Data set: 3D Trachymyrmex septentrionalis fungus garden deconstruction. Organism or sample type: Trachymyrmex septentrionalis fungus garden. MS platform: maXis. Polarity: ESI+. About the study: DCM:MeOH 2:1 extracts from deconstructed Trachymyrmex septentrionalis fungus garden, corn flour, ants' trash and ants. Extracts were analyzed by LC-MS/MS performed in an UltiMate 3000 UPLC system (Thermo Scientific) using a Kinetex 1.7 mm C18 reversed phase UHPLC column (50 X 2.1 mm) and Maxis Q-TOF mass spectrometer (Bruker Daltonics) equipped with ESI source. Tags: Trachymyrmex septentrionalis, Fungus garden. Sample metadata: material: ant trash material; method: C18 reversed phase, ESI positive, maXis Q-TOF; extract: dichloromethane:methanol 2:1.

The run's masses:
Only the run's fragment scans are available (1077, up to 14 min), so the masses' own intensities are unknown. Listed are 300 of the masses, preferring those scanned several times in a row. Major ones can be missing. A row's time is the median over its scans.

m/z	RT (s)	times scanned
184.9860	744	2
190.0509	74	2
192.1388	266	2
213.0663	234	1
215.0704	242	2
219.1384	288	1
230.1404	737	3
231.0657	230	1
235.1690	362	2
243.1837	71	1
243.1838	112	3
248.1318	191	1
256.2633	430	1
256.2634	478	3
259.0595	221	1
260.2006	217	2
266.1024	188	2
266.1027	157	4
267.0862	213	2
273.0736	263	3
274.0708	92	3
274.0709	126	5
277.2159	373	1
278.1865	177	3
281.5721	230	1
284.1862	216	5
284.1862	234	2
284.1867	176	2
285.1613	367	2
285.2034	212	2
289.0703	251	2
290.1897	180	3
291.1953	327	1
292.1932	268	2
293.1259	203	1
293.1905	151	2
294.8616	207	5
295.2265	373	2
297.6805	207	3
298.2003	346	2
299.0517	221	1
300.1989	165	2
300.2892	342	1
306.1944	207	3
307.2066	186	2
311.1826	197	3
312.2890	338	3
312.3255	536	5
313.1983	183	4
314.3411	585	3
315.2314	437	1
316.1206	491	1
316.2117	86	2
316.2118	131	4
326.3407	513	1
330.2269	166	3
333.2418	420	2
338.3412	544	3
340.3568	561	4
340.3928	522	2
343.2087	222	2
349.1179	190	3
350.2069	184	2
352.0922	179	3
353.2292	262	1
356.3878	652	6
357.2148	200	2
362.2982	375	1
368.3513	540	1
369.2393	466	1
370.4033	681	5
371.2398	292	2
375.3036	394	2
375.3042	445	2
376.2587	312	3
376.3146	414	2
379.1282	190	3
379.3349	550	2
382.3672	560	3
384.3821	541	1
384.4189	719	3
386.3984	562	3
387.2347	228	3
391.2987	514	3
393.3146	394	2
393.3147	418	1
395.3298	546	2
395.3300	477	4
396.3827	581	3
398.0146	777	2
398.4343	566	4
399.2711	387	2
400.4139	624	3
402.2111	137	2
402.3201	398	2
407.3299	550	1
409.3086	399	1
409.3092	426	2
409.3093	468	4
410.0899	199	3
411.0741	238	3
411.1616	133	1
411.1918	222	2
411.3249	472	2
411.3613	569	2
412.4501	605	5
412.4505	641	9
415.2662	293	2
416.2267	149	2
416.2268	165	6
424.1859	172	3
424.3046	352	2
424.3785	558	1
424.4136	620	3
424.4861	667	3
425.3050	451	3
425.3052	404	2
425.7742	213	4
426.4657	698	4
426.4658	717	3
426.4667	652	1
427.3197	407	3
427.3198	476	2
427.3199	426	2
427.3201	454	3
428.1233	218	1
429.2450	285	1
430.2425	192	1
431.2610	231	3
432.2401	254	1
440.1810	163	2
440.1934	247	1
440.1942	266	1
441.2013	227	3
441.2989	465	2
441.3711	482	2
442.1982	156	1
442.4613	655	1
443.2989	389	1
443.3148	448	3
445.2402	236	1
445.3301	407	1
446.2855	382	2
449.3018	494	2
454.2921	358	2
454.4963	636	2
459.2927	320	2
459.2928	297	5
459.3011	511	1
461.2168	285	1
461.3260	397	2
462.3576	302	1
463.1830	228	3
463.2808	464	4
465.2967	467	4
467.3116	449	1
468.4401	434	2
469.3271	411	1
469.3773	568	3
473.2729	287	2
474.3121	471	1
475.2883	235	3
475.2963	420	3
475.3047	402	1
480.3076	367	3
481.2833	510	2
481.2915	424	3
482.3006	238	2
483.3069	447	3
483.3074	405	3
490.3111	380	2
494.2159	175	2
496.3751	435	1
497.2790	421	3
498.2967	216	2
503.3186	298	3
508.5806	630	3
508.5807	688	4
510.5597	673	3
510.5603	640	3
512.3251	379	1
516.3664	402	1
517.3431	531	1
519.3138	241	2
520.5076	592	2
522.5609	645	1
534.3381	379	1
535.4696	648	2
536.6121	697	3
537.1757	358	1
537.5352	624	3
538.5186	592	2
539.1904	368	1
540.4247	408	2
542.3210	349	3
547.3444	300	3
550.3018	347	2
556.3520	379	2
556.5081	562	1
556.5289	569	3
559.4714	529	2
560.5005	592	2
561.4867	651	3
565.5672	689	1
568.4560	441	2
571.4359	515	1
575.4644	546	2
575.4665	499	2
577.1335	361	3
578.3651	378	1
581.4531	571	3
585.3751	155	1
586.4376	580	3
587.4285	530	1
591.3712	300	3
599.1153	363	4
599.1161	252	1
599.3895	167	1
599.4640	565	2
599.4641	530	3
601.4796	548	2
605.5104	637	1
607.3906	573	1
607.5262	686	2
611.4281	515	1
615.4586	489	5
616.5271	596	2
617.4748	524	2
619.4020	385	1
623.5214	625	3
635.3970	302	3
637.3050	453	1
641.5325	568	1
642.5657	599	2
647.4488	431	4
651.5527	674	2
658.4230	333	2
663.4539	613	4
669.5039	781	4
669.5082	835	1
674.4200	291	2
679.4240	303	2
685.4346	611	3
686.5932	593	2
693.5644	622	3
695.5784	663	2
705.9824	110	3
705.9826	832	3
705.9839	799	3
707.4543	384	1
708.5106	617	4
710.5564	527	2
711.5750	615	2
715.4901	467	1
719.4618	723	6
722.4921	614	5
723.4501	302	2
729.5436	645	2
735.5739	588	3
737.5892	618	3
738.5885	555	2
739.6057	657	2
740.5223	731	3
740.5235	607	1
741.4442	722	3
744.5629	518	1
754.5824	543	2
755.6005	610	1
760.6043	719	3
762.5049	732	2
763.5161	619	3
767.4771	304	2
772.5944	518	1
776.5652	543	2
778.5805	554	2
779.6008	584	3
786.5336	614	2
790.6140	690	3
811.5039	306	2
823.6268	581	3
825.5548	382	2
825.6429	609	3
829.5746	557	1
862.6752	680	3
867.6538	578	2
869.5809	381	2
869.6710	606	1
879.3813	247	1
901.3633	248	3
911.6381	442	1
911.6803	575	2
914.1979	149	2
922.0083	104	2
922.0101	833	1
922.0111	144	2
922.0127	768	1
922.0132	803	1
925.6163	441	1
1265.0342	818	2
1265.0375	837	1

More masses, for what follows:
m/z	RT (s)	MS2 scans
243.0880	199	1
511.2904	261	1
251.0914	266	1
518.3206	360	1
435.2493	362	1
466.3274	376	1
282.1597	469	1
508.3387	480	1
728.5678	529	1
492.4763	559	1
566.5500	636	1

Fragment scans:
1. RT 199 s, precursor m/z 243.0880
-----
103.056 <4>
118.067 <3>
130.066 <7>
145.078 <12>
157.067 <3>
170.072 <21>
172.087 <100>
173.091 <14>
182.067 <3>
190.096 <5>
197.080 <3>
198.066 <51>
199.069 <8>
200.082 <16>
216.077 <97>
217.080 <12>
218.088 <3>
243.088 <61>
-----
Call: Neutral formula C12H10N4O2 ([M+H]+); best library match lumichrome, SMILES Cc1cc2nc3[nH]c(=O)[nH]c(=O)c3nc2cc1C.
Assigned peaks:
103.056 C8H7+ loss of C4H4N4O2
130.066 C9H8N+ loss of C3H3N3O2
170.072 C10H8N3+ loss of C2H3NO2
172.087 C10H10N3+ loss of C2HNO2
198.066 C11H8N3O+ loss of CH3NO
200.082 C11H10N3O+ loss of HNCO
216.077 C11H10N3O2+ loss of HCN
243.088 C12H11N4O2+ precursor

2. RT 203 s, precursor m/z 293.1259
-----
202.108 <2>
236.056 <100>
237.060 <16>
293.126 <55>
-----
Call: [M+Na]+ of C16H18N2O2, probably Quinolactacin A, CCC(C)C1N=C(O)c2c1n(C)c1ccccc1c2=O.
Structure candidates for C16H18N2O2 [M+Na]+, most likely first:
Quinolactacin A, CCC(C)C1N=C(O)c2c1n(C)c1ccccc1c2=O (0.74)
Quinolactacin E, CC(C)CC1NC(=O)c2c1n(C)c1ccccc1c2=O (0.04)
something else (0.22)
Assigned peaks:
236.056 C12H9N2NaO2+•
293.126 C16H18N2NaO2+ precursor

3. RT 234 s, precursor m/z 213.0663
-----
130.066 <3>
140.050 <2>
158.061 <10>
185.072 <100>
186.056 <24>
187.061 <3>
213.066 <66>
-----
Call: [M+H]+, C12H8N2O2, Nc1cc2nc3ccccc3oc-2cc1=O, 2-Amino-3H-phenoxazin-3-one [level 2].
Assigned peaks:
130.066 C9H8N+ loss of C3HNO2
140.050 C10H6N+ loss of C2H3NO2
158.061 C10H8NO+ loss of C2HNO
185.072 C11H9N2O+ loss of CO
186.056 C11H8NO2+ loss of HCN
213.066 C12H9N2O2+ precursor

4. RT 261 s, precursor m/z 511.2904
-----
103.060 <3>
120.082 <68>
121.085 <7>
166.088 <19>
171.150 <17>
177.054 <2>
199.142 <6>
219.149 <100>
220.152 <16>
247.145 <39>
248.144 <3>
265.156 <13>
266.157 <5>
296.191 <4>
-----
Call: Tentatively Bilaid A, CC(C)C(NC(=O)C(N)Cc1ccccc1)C(=O)NC(C(=O)NC(Cc1ccccc1)C(=O)O)C(C)C or a related isomer (C28H38N4O5, [M+H]+).
Assigned peaks:
120.082 C8H10N+
166.088 C9H12NO2+
171.150 C9H19N2O+
219.149 C13H19N2O+
247.145 C14H19N2O2+
265.156 C14H21N2O3+

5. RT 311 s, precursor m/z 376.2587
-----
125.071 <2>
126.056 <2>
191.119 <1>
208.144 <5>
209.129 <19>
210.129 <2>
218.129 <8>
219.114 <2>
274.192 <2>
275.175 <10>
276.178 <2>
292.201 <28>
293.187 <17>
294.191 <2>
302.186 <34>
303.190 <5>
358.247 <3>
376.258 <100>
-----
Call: [M+H]+ of C21H33N3O3, probably CC(C)(C)C(=O)Nc1cc(NC(=O)C(C)(C)C)cc(NC(=O)C(C)(C)C)c1.
Structure candidates for C21H33N3O3 [M+H]+, most likely first:
CC(C)(C)C(=O)Nc1cc(NC(=O)C(C)(C)C)cc(NC(=O)C(C)(C)C)c1 (0.71)
something else (0.29)
Assigned peaks:
125.071 C6H9N2O+
126.056 C6H8NO2+
208.144 C11H18N3O+ loss of C10H16O2
209.129 C11H17N2O2+ loss of C10H17NO
218.129 C12H16N3O+ loss of C9H18O2
219.114 C12H15N2O2+ loss of C9H19NO
274.192 C16H24N3O+ loss of C5H10O2
275.175 C16H23N2O2+ from *c1cc(NC(=O)C(C)(C)C)cc(NC(=O)C(C)(C)C)c1
292.201 C16H26N3O2+ from *Nc1cc(NC(=O)C(C)(C)C)cc(NC(=O)C(C)(C)C)c1
293.187 C16H25N2O3+ loss of C5H9N
302.186 C17H24N3O2+ loss of C4H10O
376.258 C21H34N3O3+ precursor

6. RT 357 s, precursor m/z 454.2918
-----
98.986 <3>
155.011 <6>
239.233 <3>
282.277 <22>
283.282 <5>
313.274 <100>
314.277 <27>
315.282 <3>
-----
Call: lysophosphatidylethanolamine; LPE 16:0; C21H44NO7P; [M+H]+.
Assigned peaks:
155.011 C3H8O5P+
313.274 C19H37O3+ loss of C2H8NO4P

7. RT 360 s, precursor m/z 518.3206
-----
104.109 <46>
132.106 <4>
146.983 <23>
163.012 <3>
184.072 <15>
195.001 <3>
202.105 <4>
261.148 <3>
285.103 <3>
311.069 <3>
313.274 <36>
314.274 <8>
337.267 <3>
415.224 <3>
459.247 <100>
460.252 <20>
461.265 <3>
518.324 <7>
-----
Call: Lipid LPC 16:0 (C24H50NO7P, [M+Na]+); chains and positions are not fixed.
Assigned peaks:
146.983 C2H5NaO4P+
313.274 C19H37O3+
459.247 C21H41NaO7P+ loss of C3H9N
518.324 C24H50NNaO7P+ precursor

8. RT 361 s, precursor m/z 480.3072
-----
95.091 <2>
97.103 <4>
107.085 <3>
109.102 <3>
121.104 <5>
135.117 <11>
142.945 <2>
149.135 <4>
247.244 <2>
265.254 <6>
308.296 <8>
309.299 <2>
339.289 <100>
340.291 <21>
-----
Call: Fragments are those of a lysophosphatidylethanolamine. Mass fits LPE 18:1, C23H46NO7P, as [M+H]+.
Assigned peaks:
135.117 C10H15+
265.254 C18H33O+
308.296 C20H38NO+ loss of C3H9O6P
339.289 C21H39O3+ loss of C2H8NO4P

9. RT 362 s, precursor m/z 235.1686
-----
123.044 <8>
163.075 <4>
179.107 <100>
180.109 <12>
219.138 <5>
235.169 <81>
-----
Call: C15H22O2, seen as [M+H]+; assigned to 3,5-Ditert-butyl-4-hydroxybenzaldehyde, CC(C)(C)c1cc(C=O)cc(C(C)(C)C)c1O.
Structure candidates for C15H22O2 [M+H]+, most likely first:
3,5-Ditert-butyl-4-hydroxybenzaldehyde, CC(C)(C)c1cc(C=O)cc(C(C)(C)C)c1O (0.91)
3,5-Di-tert-butylsalicylaldehyde, CC(C)(C)c1cc(C=O)c(O)c(C(C)(C)C)c1 (0.05)
something else (0.04)
Assigned peaks:
123.044 C7H7O2+ loss of C8H16
179.107 C11H15O2+ from *c1cc(C=O)cc(C(C)(C)C)c1O
219.138 C14H19O2+ loss of CH4

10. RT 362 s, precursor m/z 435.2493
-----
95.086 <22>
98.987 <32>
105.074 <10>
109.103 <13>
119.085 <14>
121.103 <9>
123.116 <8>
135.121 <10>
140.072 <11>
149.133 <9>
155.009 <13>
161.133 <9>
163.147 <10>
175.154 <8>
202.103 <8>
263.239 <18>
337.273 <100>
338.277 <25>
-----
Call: Likely the lipid LPA 18:2 (C21H39O7P, [M+H]+). A better scan would help confirm this.
Assigned peaks:
95.086 C7H11+
119.085 C9H11+
149.133 C11H17+
161.133 C12H17+
263.239 C18H31O+ loss of C3H9O6P
337.273 C21H37O3+ loss of H3PO4

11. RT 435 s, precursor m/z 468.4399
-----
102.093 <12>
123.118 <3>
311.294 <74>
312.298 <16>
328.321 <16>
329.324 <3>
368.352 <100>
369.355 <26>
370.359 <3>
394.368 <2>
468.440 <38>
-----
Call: Tentatively CCCCCCCCCCCCCCCCCC(=O)OCCN1C(C)(C)CC(O)CC1(C)C or a related isomer (C29H57NO3, [M+H]+).
Assigned peaks:
311.294 C20H39O2+ loss of C9H19NO
328.321 C20H42NO2+ loss of C9H16O
368.352 C23H46NO2+ loss of C6H12O
468.440 C29H58NO3+ precursor

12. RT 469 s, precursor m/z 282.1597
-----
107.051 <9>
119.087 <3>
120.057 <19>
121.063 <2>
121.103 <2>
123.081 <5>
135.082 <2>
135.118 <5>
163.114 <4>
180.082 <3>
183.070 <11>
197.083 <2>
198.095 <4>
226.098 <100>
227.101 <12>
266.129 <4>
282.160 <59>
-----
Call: [M+H]+ of C17H19N3O; best candidate, uncertain: 2-(benzotriazol-2-yl)-6-tert-butyl-4-methylphenol, Cc1cc(-n2nc3ccccc3n2)c(O)c(C(C)(C)C)c1. Likely class: Azoles.
Structure candidates for C17H19N3O [M+H]+, most likely first:
2-(benzotriazol-2-yl)-6-tert-butyl-4-methylphenol, Cc1cc(-n2nc3ccccc3n2)c(O)c(C(C)(C)C)c1 (0.54)
2-(benzotriazol-2-yl)-6-tert-butyl-3-methylphenol, Cc1ccc(C(C)(C)C)c(O)c1-n1nc2ccccc2n1 (0.05)
2-(benzotriazol-2-yl)-4-tert-butyl-6-methylphenol, Cc1cc(C(C)(C)C)cc(-n2nc3ccccc3n2)c1O (0.03)
2-(benzotriazol-2-yl)-5-tert-butyl-4-methylphenol, Cc1cc(-n2nc3ccccc3n2)c(O)cc1C(C)(C)C (0.03)
something else (0.35)
Assigned peaks:
120.057 C6H6N3+ loss of C11H14O
123.081 C8H11O+ loss of C9H9N3
135.118 C10H15+ loss of C7H5N3O
183.070 C12H9NO+•
226.098 C13H12N3O+ loss of C4H8
266.129 C16H16N3O+ loss of CH4
282.160 C17H20N3O+ precursor

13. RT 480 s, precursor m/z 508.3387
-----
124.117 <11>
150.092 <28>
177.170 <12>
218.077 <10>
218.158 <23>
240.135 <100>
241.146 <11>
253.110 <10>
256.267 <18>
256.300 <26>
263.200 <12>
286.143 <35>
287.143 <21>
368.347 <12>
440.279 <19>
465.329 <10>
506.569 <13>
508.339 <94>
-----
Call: [M+Na]+ of C30H47NO4; best candidate, uncertain: Melearoride A, CCCCCC1CCC(C)CCCCC(=O)N(C)C(Cc2ccc(OCC=C(C)C)cc2)C(=O)O1. This ion alone may not settle the call.
Assigned peaks:
150.092 C9H12NO+
241.146 C13H21O4+
256.300 C17H38N+
263.200 C15H28NaO2+
368.347 C27H44+•
440.279 C25H39NNaO4+ loss of C5H8
508.339 C30H47NNaO4+ precursor

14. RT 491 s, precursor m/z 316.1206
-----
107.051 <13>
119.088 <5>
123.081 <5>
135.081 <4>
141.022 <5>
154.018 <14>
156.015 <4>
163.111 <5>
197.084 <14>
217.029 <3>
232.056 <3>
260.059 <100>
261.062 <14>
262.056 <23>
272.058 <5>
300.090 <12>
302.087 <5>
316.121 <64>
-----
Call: [M+H]+ of C17H18ClN3O, probably Bumetrizole, Cc1cc(-n2nc3ccc(Cl)cc3n2)c(O)c(C(C)(C)C)c1.
Structure candidates for C17H18ClN3O [M+H]+, most likely first:
Bumetrizole, Cc1cc(-n2nc3ccc(Cl)cc3n2)c(O)c(C(C)(C)C)c1 (0.89)
something else (0.11)
Assigned peaks:
123.081 C8H11O+ loss of C9H8ClN3
135.081 C9H11O+ loss of C8H8ClN3
141.022 C6H6ClN2+ loss of C11H13NO
154.018 C6H5ClN3+ from *n1nc2ccc(Cl)cc2n1
197.084 C10H14ClN2+ loss of C7H5NO
260.059 C13H11ClN3O+ from *c1cc(C)cc(-n2nc3ccc(Cl)cc3n2)c1O
272.058 C14H11ClN3O+ loss of C3H8
300.090 C16H15ClN3O+ loss of CH4
316.121 C17H19ClN3O+ precursor

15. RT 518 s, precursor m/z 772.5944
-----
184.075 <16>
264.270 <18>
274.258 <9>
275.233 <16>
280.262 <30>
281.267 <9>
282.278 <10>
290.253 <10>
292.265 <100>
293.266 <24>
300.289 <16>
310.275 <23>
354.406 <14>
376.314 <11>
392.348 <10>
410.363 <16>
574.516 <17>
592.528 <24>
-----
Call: Likely the lipid HexCer 37:2;O4 (C43H81NO10, [M+H]+).
Assigned peaks:
264.270 C18H34N+
292.265 C19H34NO+
300.289 C18H38NO2+
310.275 C19H36NO2+
376.314 C28H40+•
410.363 C25H48NO3+
592.528 C41H68O2+•

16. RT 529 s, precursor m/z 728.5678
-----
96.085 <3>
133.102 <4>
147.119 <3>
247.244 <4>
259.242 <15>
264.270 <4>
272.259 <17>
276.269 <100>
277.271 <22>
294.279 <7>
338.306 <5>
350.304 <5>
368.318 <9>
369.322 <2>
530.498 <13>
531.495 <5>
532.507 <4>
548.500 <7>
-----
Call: Lipid HexCer 35:2;O3 (C41H77NO9, [M+H]+); chains and positions are not fixed.
Assigned peaks:
247.244 C18H31+
259.242 C19H31+
272.259 C16H34NO2+
276.269 C19H34N+
294.279 C19H36NO+
338.306 C21H40NO2+
368.318 C22H42NO3+
530.498 C35H64NO2+ loss of C6H14O7
531.495 C39H63+

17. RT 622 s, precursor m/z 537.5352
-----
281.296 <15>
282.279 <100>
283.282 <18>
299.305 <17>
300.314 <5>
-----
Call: Tentatively N-[2-(hexadecanoylamino)ethyl]hexadecanamide, CCCCCCCCCCCCCCCC(=O)NCCNC(=O)CCCCCCCCCCCCCCC or a related isomer (C34H68N2O2, [M+H]+). Likely class: Fatty Acyls.
Assigned peaks:
281.296 C18H37N2+
282.279 C18H36NO+
299.305 C18H39N2O+

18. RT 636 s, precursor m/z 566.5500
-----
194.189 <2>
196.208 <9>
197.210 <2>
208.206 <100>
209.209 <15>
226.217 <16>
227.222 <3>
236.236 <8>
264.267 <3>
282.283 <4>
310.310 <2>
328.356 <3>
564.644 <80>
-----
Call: Tentatively the lipid Cer 36:1;O2 (C36H71NO3, [M+H]+). A better scan would help confirm this.
Assigned peaks:
196.208 C13H26N+
208.206 C14H26N+
226.217 C14H28NO+

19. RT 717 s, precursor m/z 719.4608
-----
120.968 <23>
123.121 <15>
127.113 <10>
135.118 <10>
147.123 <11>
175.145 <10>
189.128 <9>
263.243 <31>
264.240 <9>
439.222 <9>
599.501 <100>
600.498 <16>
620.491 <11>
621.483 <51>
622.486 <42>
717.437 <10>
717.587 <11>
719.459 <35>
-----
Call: Likely the lipid PA 36:4 (C39H69O8P, [M+Na]+).

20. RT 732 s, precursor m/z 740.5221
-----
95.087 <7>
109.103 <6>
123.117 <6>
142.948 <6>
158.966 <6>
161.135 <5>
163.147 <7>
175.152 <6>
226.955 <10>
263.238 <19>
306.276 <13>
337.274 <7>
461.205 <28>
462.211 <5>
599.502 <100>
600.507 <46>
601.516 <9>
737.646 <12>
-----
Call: [M+H]+ of PE 36:4, C41H74NO8P (rule-based lipid annotation).
Assigned peaks:
123.117 C9H15+
263.238 C18H31O+
337.274 C21H37O3+

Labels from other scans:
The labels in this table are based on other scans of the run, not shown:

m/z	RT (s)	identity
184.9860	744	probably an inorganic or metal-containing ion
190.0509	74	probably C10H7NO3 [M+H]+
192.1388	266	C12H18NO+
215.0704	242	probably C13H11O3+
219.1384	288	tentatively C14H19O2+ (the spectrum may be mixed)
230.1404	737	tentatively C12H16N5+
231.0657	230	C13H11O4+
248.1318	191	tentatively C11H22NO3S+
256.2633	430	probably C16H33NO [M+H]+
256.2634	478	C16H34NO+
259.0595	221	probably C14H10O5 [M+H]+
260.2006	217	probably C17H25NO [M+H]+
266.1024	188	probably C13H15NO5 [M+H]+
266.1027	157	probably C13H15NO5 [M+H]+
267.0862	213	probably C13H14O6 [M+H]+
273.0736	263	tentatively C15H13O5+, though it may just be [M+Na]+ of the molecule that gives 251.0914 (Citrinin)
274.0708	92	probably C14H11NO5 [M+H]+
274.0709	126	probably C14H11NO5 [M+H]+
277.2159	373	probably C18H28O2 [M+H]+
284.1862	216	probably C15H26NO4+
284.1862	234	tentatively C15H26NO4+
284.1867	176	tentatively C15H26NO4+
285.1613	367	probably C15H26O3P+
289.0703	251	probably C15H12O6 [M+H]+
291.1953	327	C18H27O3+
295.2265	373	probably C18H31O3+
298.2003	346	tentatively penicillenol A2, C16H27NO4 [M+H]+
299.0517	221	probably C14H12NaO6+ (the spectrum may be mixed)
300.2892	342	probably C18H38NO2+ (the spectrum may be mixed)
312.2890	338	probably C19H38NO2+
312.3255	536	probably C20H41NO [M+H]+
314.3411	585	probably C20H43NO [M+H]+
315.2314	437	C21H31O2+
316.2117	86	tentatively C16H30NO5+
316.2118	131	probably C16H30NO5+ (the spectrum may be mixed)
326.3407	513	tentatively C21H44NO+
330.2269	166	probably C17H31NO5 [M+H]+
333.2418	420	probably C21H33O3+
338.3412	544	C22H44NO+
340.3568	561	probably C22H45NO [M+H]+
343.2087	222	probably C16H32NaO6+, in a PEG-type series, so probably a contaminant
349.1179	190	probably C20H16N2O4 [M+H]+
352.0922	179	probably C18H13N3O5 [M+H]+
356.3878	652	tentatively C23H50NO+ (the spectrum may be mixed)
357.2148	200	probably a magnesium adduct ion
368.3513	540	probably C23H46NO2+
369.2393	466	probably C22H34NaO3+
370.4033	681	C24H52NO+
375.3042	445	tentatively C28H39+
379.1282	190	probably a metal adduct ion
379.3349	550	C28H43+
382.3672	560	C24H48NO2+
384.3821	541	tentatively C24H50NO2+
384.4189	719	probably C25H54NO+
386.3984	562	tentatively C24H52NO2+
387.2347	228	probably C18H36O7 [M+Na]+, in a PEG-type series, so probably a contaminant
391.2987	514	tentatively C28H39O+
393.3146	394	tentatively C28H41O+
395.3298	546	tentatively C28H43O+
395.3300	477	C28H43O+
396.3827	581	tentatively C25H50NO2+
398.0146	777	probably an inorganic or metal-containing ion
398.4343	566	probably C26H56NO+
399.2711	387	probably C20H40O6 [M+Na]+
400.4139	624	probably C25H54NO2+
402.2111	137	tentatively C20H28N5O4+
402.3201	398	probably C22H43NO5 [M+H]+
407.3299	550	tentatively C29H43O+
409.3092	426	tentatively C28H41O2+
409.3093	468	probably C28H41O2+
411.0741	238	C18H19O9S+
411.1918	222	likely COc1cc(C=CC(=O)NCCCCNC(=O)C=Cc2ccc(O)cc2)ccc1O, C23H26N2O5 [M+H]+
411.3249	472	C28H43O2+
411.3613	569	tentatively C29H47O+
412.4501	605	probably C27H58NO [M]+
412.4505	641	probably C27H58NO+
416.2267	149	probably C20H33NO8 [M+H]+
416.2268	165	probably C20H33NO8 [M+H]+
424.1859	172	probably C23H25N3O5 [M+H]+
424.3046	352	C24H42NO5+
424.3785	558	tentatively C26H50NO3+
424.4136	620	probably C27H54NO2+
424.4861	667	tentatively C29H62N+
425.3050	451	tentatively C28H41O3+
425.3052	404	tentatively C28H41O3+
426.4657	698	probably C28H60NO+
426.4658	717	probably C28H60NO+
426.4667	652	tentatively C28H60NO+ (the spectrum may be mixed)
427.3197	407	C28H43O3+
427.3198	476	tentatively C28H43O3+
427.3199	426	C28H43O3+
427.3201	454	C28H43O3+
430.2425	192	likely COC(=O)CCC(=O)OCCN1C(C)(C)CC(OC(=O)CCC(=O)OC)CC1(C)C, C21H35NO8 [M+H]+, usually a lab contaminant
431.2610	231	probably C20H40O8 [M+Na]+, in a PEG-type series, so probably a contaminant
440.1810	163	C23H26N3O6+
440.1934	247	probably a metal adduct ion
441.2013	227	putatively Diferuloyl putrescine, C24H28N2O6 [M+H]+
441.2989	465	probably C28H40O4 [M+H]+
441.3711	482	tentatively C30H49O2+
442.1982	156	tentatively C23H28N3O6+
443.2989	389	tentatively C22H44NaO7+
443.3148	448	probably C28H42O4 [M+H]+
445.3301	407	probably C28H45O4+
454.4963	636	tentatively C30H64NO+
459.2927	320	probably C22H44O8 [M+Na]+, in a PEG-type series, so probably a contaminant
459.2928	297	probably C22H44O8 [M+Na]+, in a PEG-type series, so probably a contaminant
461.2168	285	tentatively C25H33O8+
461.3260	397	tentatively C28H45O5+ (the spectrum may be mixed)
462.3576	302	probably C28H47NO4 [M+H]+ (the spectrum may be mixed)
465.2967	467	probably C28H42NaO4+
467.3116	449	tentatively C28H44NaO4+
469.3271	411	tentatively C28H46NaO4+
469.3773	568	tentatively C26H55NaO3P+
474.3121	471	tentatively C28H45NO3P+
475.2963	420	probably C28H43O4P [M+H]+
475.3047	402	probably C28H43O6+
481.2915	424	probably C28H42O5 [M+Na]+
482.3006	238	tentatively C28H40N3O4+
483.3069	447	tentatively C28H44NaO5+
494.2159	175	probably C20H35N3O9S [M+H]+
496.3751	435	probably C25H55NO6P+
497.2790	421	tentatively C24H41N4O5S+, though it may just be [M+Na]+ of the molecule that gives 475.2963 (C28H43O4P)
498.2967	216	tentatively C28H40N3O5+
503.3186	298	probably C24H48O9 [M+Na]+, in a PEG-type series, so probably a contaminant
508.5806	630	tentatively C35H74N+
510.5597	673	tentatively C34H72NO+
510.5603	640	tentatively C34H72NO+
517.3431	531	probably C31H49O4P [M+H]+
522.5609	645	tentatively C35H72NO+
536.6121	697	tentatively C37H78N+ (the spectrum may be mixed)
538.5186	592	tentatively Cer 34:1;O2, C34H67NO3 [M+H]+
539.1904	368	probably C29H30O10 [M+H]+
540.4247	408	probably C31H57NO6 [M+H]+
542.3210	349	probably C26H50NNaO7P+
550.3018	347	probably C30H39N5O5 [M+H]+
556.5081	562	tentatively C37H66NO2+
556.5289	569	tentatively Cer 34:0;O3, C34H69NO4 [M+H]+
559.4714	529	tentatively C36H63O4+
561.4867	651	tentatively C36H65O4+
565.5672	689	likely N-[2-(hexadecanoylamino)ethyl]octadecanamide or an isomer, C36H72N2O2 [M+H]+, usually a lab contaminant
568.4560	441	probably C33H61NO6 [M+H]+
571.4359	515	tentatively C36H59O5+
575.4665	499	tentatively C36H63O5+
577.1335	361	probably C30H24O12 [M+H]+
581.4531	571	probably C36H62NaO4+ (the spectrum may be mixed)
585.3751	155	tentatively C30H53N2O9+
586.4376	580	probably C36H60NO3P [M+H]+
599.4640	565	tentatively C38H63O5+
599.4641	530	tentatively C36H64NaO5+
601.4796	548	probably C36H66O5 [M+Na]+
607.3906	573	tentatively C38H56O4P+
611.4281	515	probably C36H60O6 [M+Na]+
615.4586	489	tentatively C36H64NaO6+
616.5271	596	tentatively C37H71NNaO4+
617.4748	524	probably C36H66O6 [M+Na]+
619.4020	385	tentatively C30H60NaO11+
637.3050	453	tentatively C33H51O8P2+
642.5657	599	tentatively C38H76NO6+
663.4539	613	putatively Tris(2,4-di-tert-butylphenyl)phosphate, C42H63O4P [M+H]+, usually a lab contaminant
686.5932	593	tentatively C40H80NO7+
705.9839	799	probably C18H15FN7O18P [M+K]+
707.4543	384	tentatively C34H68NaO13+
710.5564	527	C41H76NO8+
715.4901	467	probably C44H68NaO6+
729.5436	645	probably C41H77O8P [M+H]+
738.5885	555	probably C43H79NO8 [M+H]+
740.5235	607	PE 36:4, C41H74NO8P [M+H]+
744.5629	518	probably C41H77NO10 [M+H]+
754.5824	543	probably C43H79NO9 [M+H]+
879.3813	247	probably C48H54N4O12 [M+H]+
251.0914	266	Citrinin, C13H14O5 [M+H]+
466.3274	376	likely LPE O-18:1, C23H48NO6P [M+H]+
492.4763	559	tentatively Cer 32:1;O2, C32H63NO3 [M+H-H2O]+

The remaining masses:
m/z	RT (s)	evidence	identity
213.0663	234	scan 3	putatively 2-Amino-3H-phenoxazin-3-one, C12H8N2O2 [M+H]+
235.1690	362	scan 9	3,5-Ditert-butyl-4-hydroxybenzaldehyde, C15H22O2 [M+H]+, usually a lab contaminant
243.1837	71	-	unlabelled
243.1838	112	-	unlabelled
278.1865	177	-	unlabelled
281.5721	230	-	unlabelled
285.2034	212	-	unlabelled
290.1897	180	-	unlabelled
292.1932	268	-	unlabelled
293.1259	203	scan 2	likely Quinolactacin A, C16H18N2O2 [M+Na]+
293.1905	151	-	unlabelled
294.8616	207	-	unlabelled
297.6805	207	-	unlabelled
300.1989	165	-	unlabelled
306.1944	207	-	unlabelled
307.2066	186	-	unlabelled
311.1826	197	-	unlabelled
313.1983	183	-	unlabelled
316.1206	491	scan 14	likely Bumetrizole, C17H18ClN3O [M+H]+, usually a lab contaminant
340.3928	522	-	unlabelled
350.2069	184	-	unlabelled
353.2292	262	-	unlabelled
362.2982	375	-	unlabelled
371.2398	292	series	probably an ethoxylated polymer, one of a series with steps of C2H4O
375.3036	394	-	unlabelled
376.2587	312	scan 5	likely CC(C)(C)C(=O)Nc1cc(NC(=O)C(C)(C)C)cc(NC(=O)C(C)(C)C)c1, C21H33N3O3 [M+H]+, usually a lab contaminant
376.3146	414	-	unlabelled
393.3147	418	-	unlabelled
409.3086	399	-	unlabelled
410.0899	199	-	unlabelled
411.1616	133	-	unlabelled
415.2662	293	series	probably an ethoxylated polymer, one of a series with steps of C2H4O
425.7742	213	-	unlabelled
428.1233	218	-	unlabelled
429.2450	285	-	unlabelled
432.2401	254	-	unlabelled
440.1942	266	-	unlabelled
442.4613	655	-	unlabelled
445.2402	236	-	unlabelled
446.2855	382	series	probably an ethoxylated polymer, one of a series with steps of C2H4O
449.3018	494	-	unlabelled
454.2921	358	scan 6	LPE 16:0, C21H44NO7P [M+H]+
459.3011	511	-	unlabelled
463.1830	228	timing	probably [M+Na]+ of the molecule that gives 441.2013 (putatively Diferuloyl putrescine)
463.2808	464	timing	probably [M+Na]+ of the molecule that gives 441.2989 (C28H40O4)
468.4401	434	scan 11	tentatively CCCCCCCCCCCCCCCCCC(=O)OCCN1C(C)(C)CC(O)CC1(C)C or an isomer, C29H57NO3 [M+H]+, usually a lab contaminant
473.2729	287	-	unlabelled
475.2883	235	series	probably an ethoxylated polymer, one of a series with steps of C2H4O
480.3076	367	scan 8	LPE 18:1, C23H46NO7P [M+H]+
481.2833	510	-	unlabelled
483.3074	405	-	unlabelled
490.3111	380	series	probably an ethoxylated polymer, one of a series with steps of C2H4O
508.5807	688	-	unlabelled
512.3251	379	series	probably an ethoxylated polymer, one of a series with steps of C2H4O
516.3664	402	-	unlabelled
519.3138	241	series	probably an ethoxylated polymer, one of a series with steps of C2H4O
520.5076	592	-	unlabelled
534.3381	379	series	probably an ethoxylated polymer, one of a series with steps of C2H4O
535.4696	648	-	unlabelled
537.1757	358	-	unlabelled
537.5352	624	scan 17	tentatively N-[2-(hexadecanoylamino)ethyl]hexadecanamide or an isomer, C34H68N2O2 [M+H]+, usually a lab contaminant
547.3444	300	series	probably an ethoxylated polymer, one of a series with steps of C2H4O
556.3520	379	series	probably an ethoxylated polymer, one of a series with steps of C2H4O
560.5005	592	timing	probably [M+Na]+ of the molecule that gives 538.5186 (tentatively Cer 34:1;O2)
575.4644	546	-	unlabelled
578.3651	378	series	probably an ethoxylated polymer, one of a series with steps of C2H4O
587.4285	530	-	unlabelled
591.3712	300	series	probably an ethoxylated polymer, one of a series with steps of C2H4O
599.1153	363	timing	probably [M+Na]+ of the molecule that gives 577.1335 (C30H24O12)
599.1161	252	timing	probably [2M+Na]+ of the molecule that gives 289.0703 (C15H12O6)
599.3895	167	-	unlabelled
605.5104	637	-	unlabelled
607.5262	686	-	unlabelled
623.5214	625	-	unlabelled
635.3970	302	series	probably an ethoxylated polymer, one of a series with steps of C2H4O
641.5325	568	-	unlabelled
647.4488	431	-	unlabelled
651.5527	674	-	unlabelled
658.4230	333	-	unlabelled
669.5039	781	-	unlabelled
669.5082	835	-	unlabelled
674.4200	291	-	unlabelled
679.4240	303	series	probably an ethoxylated polymer, one of a series with steps of C2H4O
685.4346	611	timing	probably [M+Na]+ of the molecule that gives 663.4539 (putatively Tris(2,4-di-tert-butylphenyl)phosphate), usually a lab contaminant
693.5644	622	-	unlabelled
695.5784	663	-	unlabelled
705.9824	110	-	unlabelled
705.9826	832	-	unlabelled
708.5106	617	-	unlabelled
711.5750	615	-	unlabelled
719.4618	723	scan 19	likely PA 36:4, C39H69O8P [M+Na]+
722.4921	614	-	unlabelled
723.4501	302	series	probably an ethoxylated polymer, one of a series with steps of C2H4O
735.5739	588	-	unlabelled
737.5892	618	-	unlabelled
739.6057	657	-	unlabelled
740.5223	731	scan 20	PE 36:4, C41H74NO8P [M+H]+
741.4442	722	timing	probably [M+2Na-H]+ of the molecule that gives 719.4618 (likely PA 36:4)
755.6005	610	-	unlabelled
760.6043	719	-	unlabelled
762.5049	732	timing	probably [M+Na]+ of the molecule that gives 740.5223 (PE 36:4)
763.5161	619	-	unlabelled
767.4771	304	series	probably an ethoxylated polymer, one of a series with steps of C2H4O
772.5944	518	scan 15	likely HexCer 37:2;O4, C43H81NO10 [M+H]+
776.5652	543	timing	probably [M+Na]+ of the molecule that gives 754.5824 (C43H79NO9)
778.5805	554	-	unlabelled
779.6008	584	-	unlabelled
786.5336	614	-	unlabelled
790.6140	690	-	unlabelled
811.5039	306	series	probably an ethoxylated polymer, one of a series with steps of C2H4O
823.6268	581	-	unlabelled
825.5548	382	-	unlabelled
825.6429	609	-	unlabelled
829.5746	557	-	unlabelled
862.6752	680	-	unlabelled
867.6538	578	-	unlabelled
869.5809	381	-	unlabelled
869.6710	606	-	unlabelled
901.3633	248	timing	probably [M+Na]+ of the molecule that gives 879.3813 (C48H54N4O12)
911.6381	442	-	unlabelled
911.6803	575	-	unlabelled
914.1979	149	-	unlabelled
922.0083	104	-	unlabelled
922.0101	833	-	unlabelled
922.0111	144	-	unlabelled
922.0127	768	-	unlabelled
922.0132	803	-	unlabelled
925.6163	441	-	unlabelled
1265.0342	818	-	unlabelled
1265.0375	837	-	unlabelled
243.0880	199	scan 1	putatively lumichrome, C12H10N4O2 [M+H]+
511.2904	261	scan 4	tentatively Bilaid A or an isomer, C28H38N4O5 [M+H]+
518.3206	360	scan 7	LPC 16:0, C24H50NO7P [M+Na]+
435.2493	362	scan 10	likely LPA 18:2, C21H39O7P [M+H]+
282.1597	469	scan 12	tentatively 2-(benzotriazol-2-yl)-6-tert-butyl-4-methylphenol, C17H19N3O [M+H]+, usually a lab contaminant
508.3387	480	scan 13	tentatively Melearoride A, C30H47NO4 [M+Na]+
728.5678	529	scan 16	HexCer 35:2;O3, C41H77NO9 [M+H]+
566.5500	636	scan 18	tentatively Cer 36:1;O2, C36H71NO3 [M+H]+

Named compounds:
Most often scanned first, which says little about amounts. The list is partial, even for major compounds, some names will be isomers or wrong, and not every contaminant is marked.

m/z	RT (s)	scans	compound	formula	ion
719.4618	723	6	likely PA 36:4	C39H69O8P	[M+Na]+
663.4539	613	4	putatively Tris(2,4-di-tert-butylphenyl)phosphate, usually a lab contaminant	C42H63O4P	[M+H]+
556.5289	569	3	tentatively Cer 34:0;O3	C34H69NO4	[M+H]+
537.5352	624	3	tentatively N-[2-(hexadecanoylamino)ethyl]hexadecanamide or an isomer, usually a lab contaminant	C34H68N2O2	[M+H]+
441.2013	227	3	putatively Diferuloyl putrescine	C24H28N2O6	[M+H]+
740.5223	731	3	PE 36:4	C41H74NO8P	[M+H]+
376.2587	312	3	likely CC(C)(C)C(=O)Nc1cc(NC(=O)C(C)(C)C)cc(NC(=O)C(C)(C)C)c1, usually a lab contaminant	C21H33N3O3	[M+H]+
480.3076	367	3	LPE 18:1	C23H46NO7P	[M+H]+
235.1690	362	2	3,5-Ditert-butyl-4-hydroxybenzaldehyde, usually a lab contaminant	C15H22O2	[M+H]+
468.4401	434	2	tentatively CCCCCCCCCCCCCCCCCC(=O)OCCN1C(C)(C)CC(O)CC1(C)C or an isomer, usually a lab contaminant	C29H57NO3	[M+H]+
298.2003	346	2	tentatively penicillenol A2	C16H27NO4	[M+H]+
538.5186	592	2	tentatively Cer 34:1;O2	C34H67NO3	[M+H]+
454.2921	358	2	LPE 16:0	C21H44NO7P	[M+H]+
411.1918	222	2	likely COc1cc(C=CC(=O)NCCCCNC(=O)C=Cc2ccc(O)cc2)ccc1O	C23H26N2O5	[M+H]+
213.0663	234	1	putatively 2-Amino-3H-phenoxazin-3-one	C12H8N2O2	[M+H]+
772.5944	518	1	likely HexCer 37:2;O4	C43H81NO10	[M+H]+
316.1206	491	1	likely Bumetrizole, usually a lab contaminant	C17H18ClN3O	[M+H]+
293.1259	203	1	likely Quinolactacin A	C16H18N2O2	[M+Na]+
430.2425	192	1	likely COC(=O)CCC(=O)OCCN1C(C)(C)CC(OC(=O)CCC(=O)OC)CC1(C)C, usually a lab contaminant	C21H35NO8	[M+H]+
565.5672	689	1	likely N-[2-(hexadecanoylamino)ethyl]octadecanamide or an isomer, usually a lab contaminant	C36H72N2O2	[M+H]+
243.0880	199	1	putatively lumichrome	C12H10N4O2	[M+H]+
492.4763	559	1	tentatively Cer 32:1;O2	C32H63NO3	[M+H-H2O]+
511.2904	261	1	tentatively Bilaid A or an isomer	C28H38N4O5	[M+H]+
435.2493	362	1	likely LPA 18:2	C21H39O7P	[M+H]+
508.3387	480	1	tentatively Melearoride A	C30H47NO4	[M+Na]+
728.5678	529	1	HexCer 35:2;O3	C41H77NO9	[M+H]+
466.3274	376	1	likely LPE O-18:1	C23H48NO6P	[M+H]+
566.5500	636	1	tentatively Cer 36:1;O2	C36H71NO3	[M+H]+
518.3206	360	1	LPC 16:0	C24H50NO7P	[M+Na]+
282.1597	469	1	tentatively 2-(benzotriazol-2-yl)-6-tert-butyl-4-methylphenol, usually a lab contaminant	C17H19N3O	[M+H]+
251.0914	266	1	Citrinin	C13H14O5	[M+H]+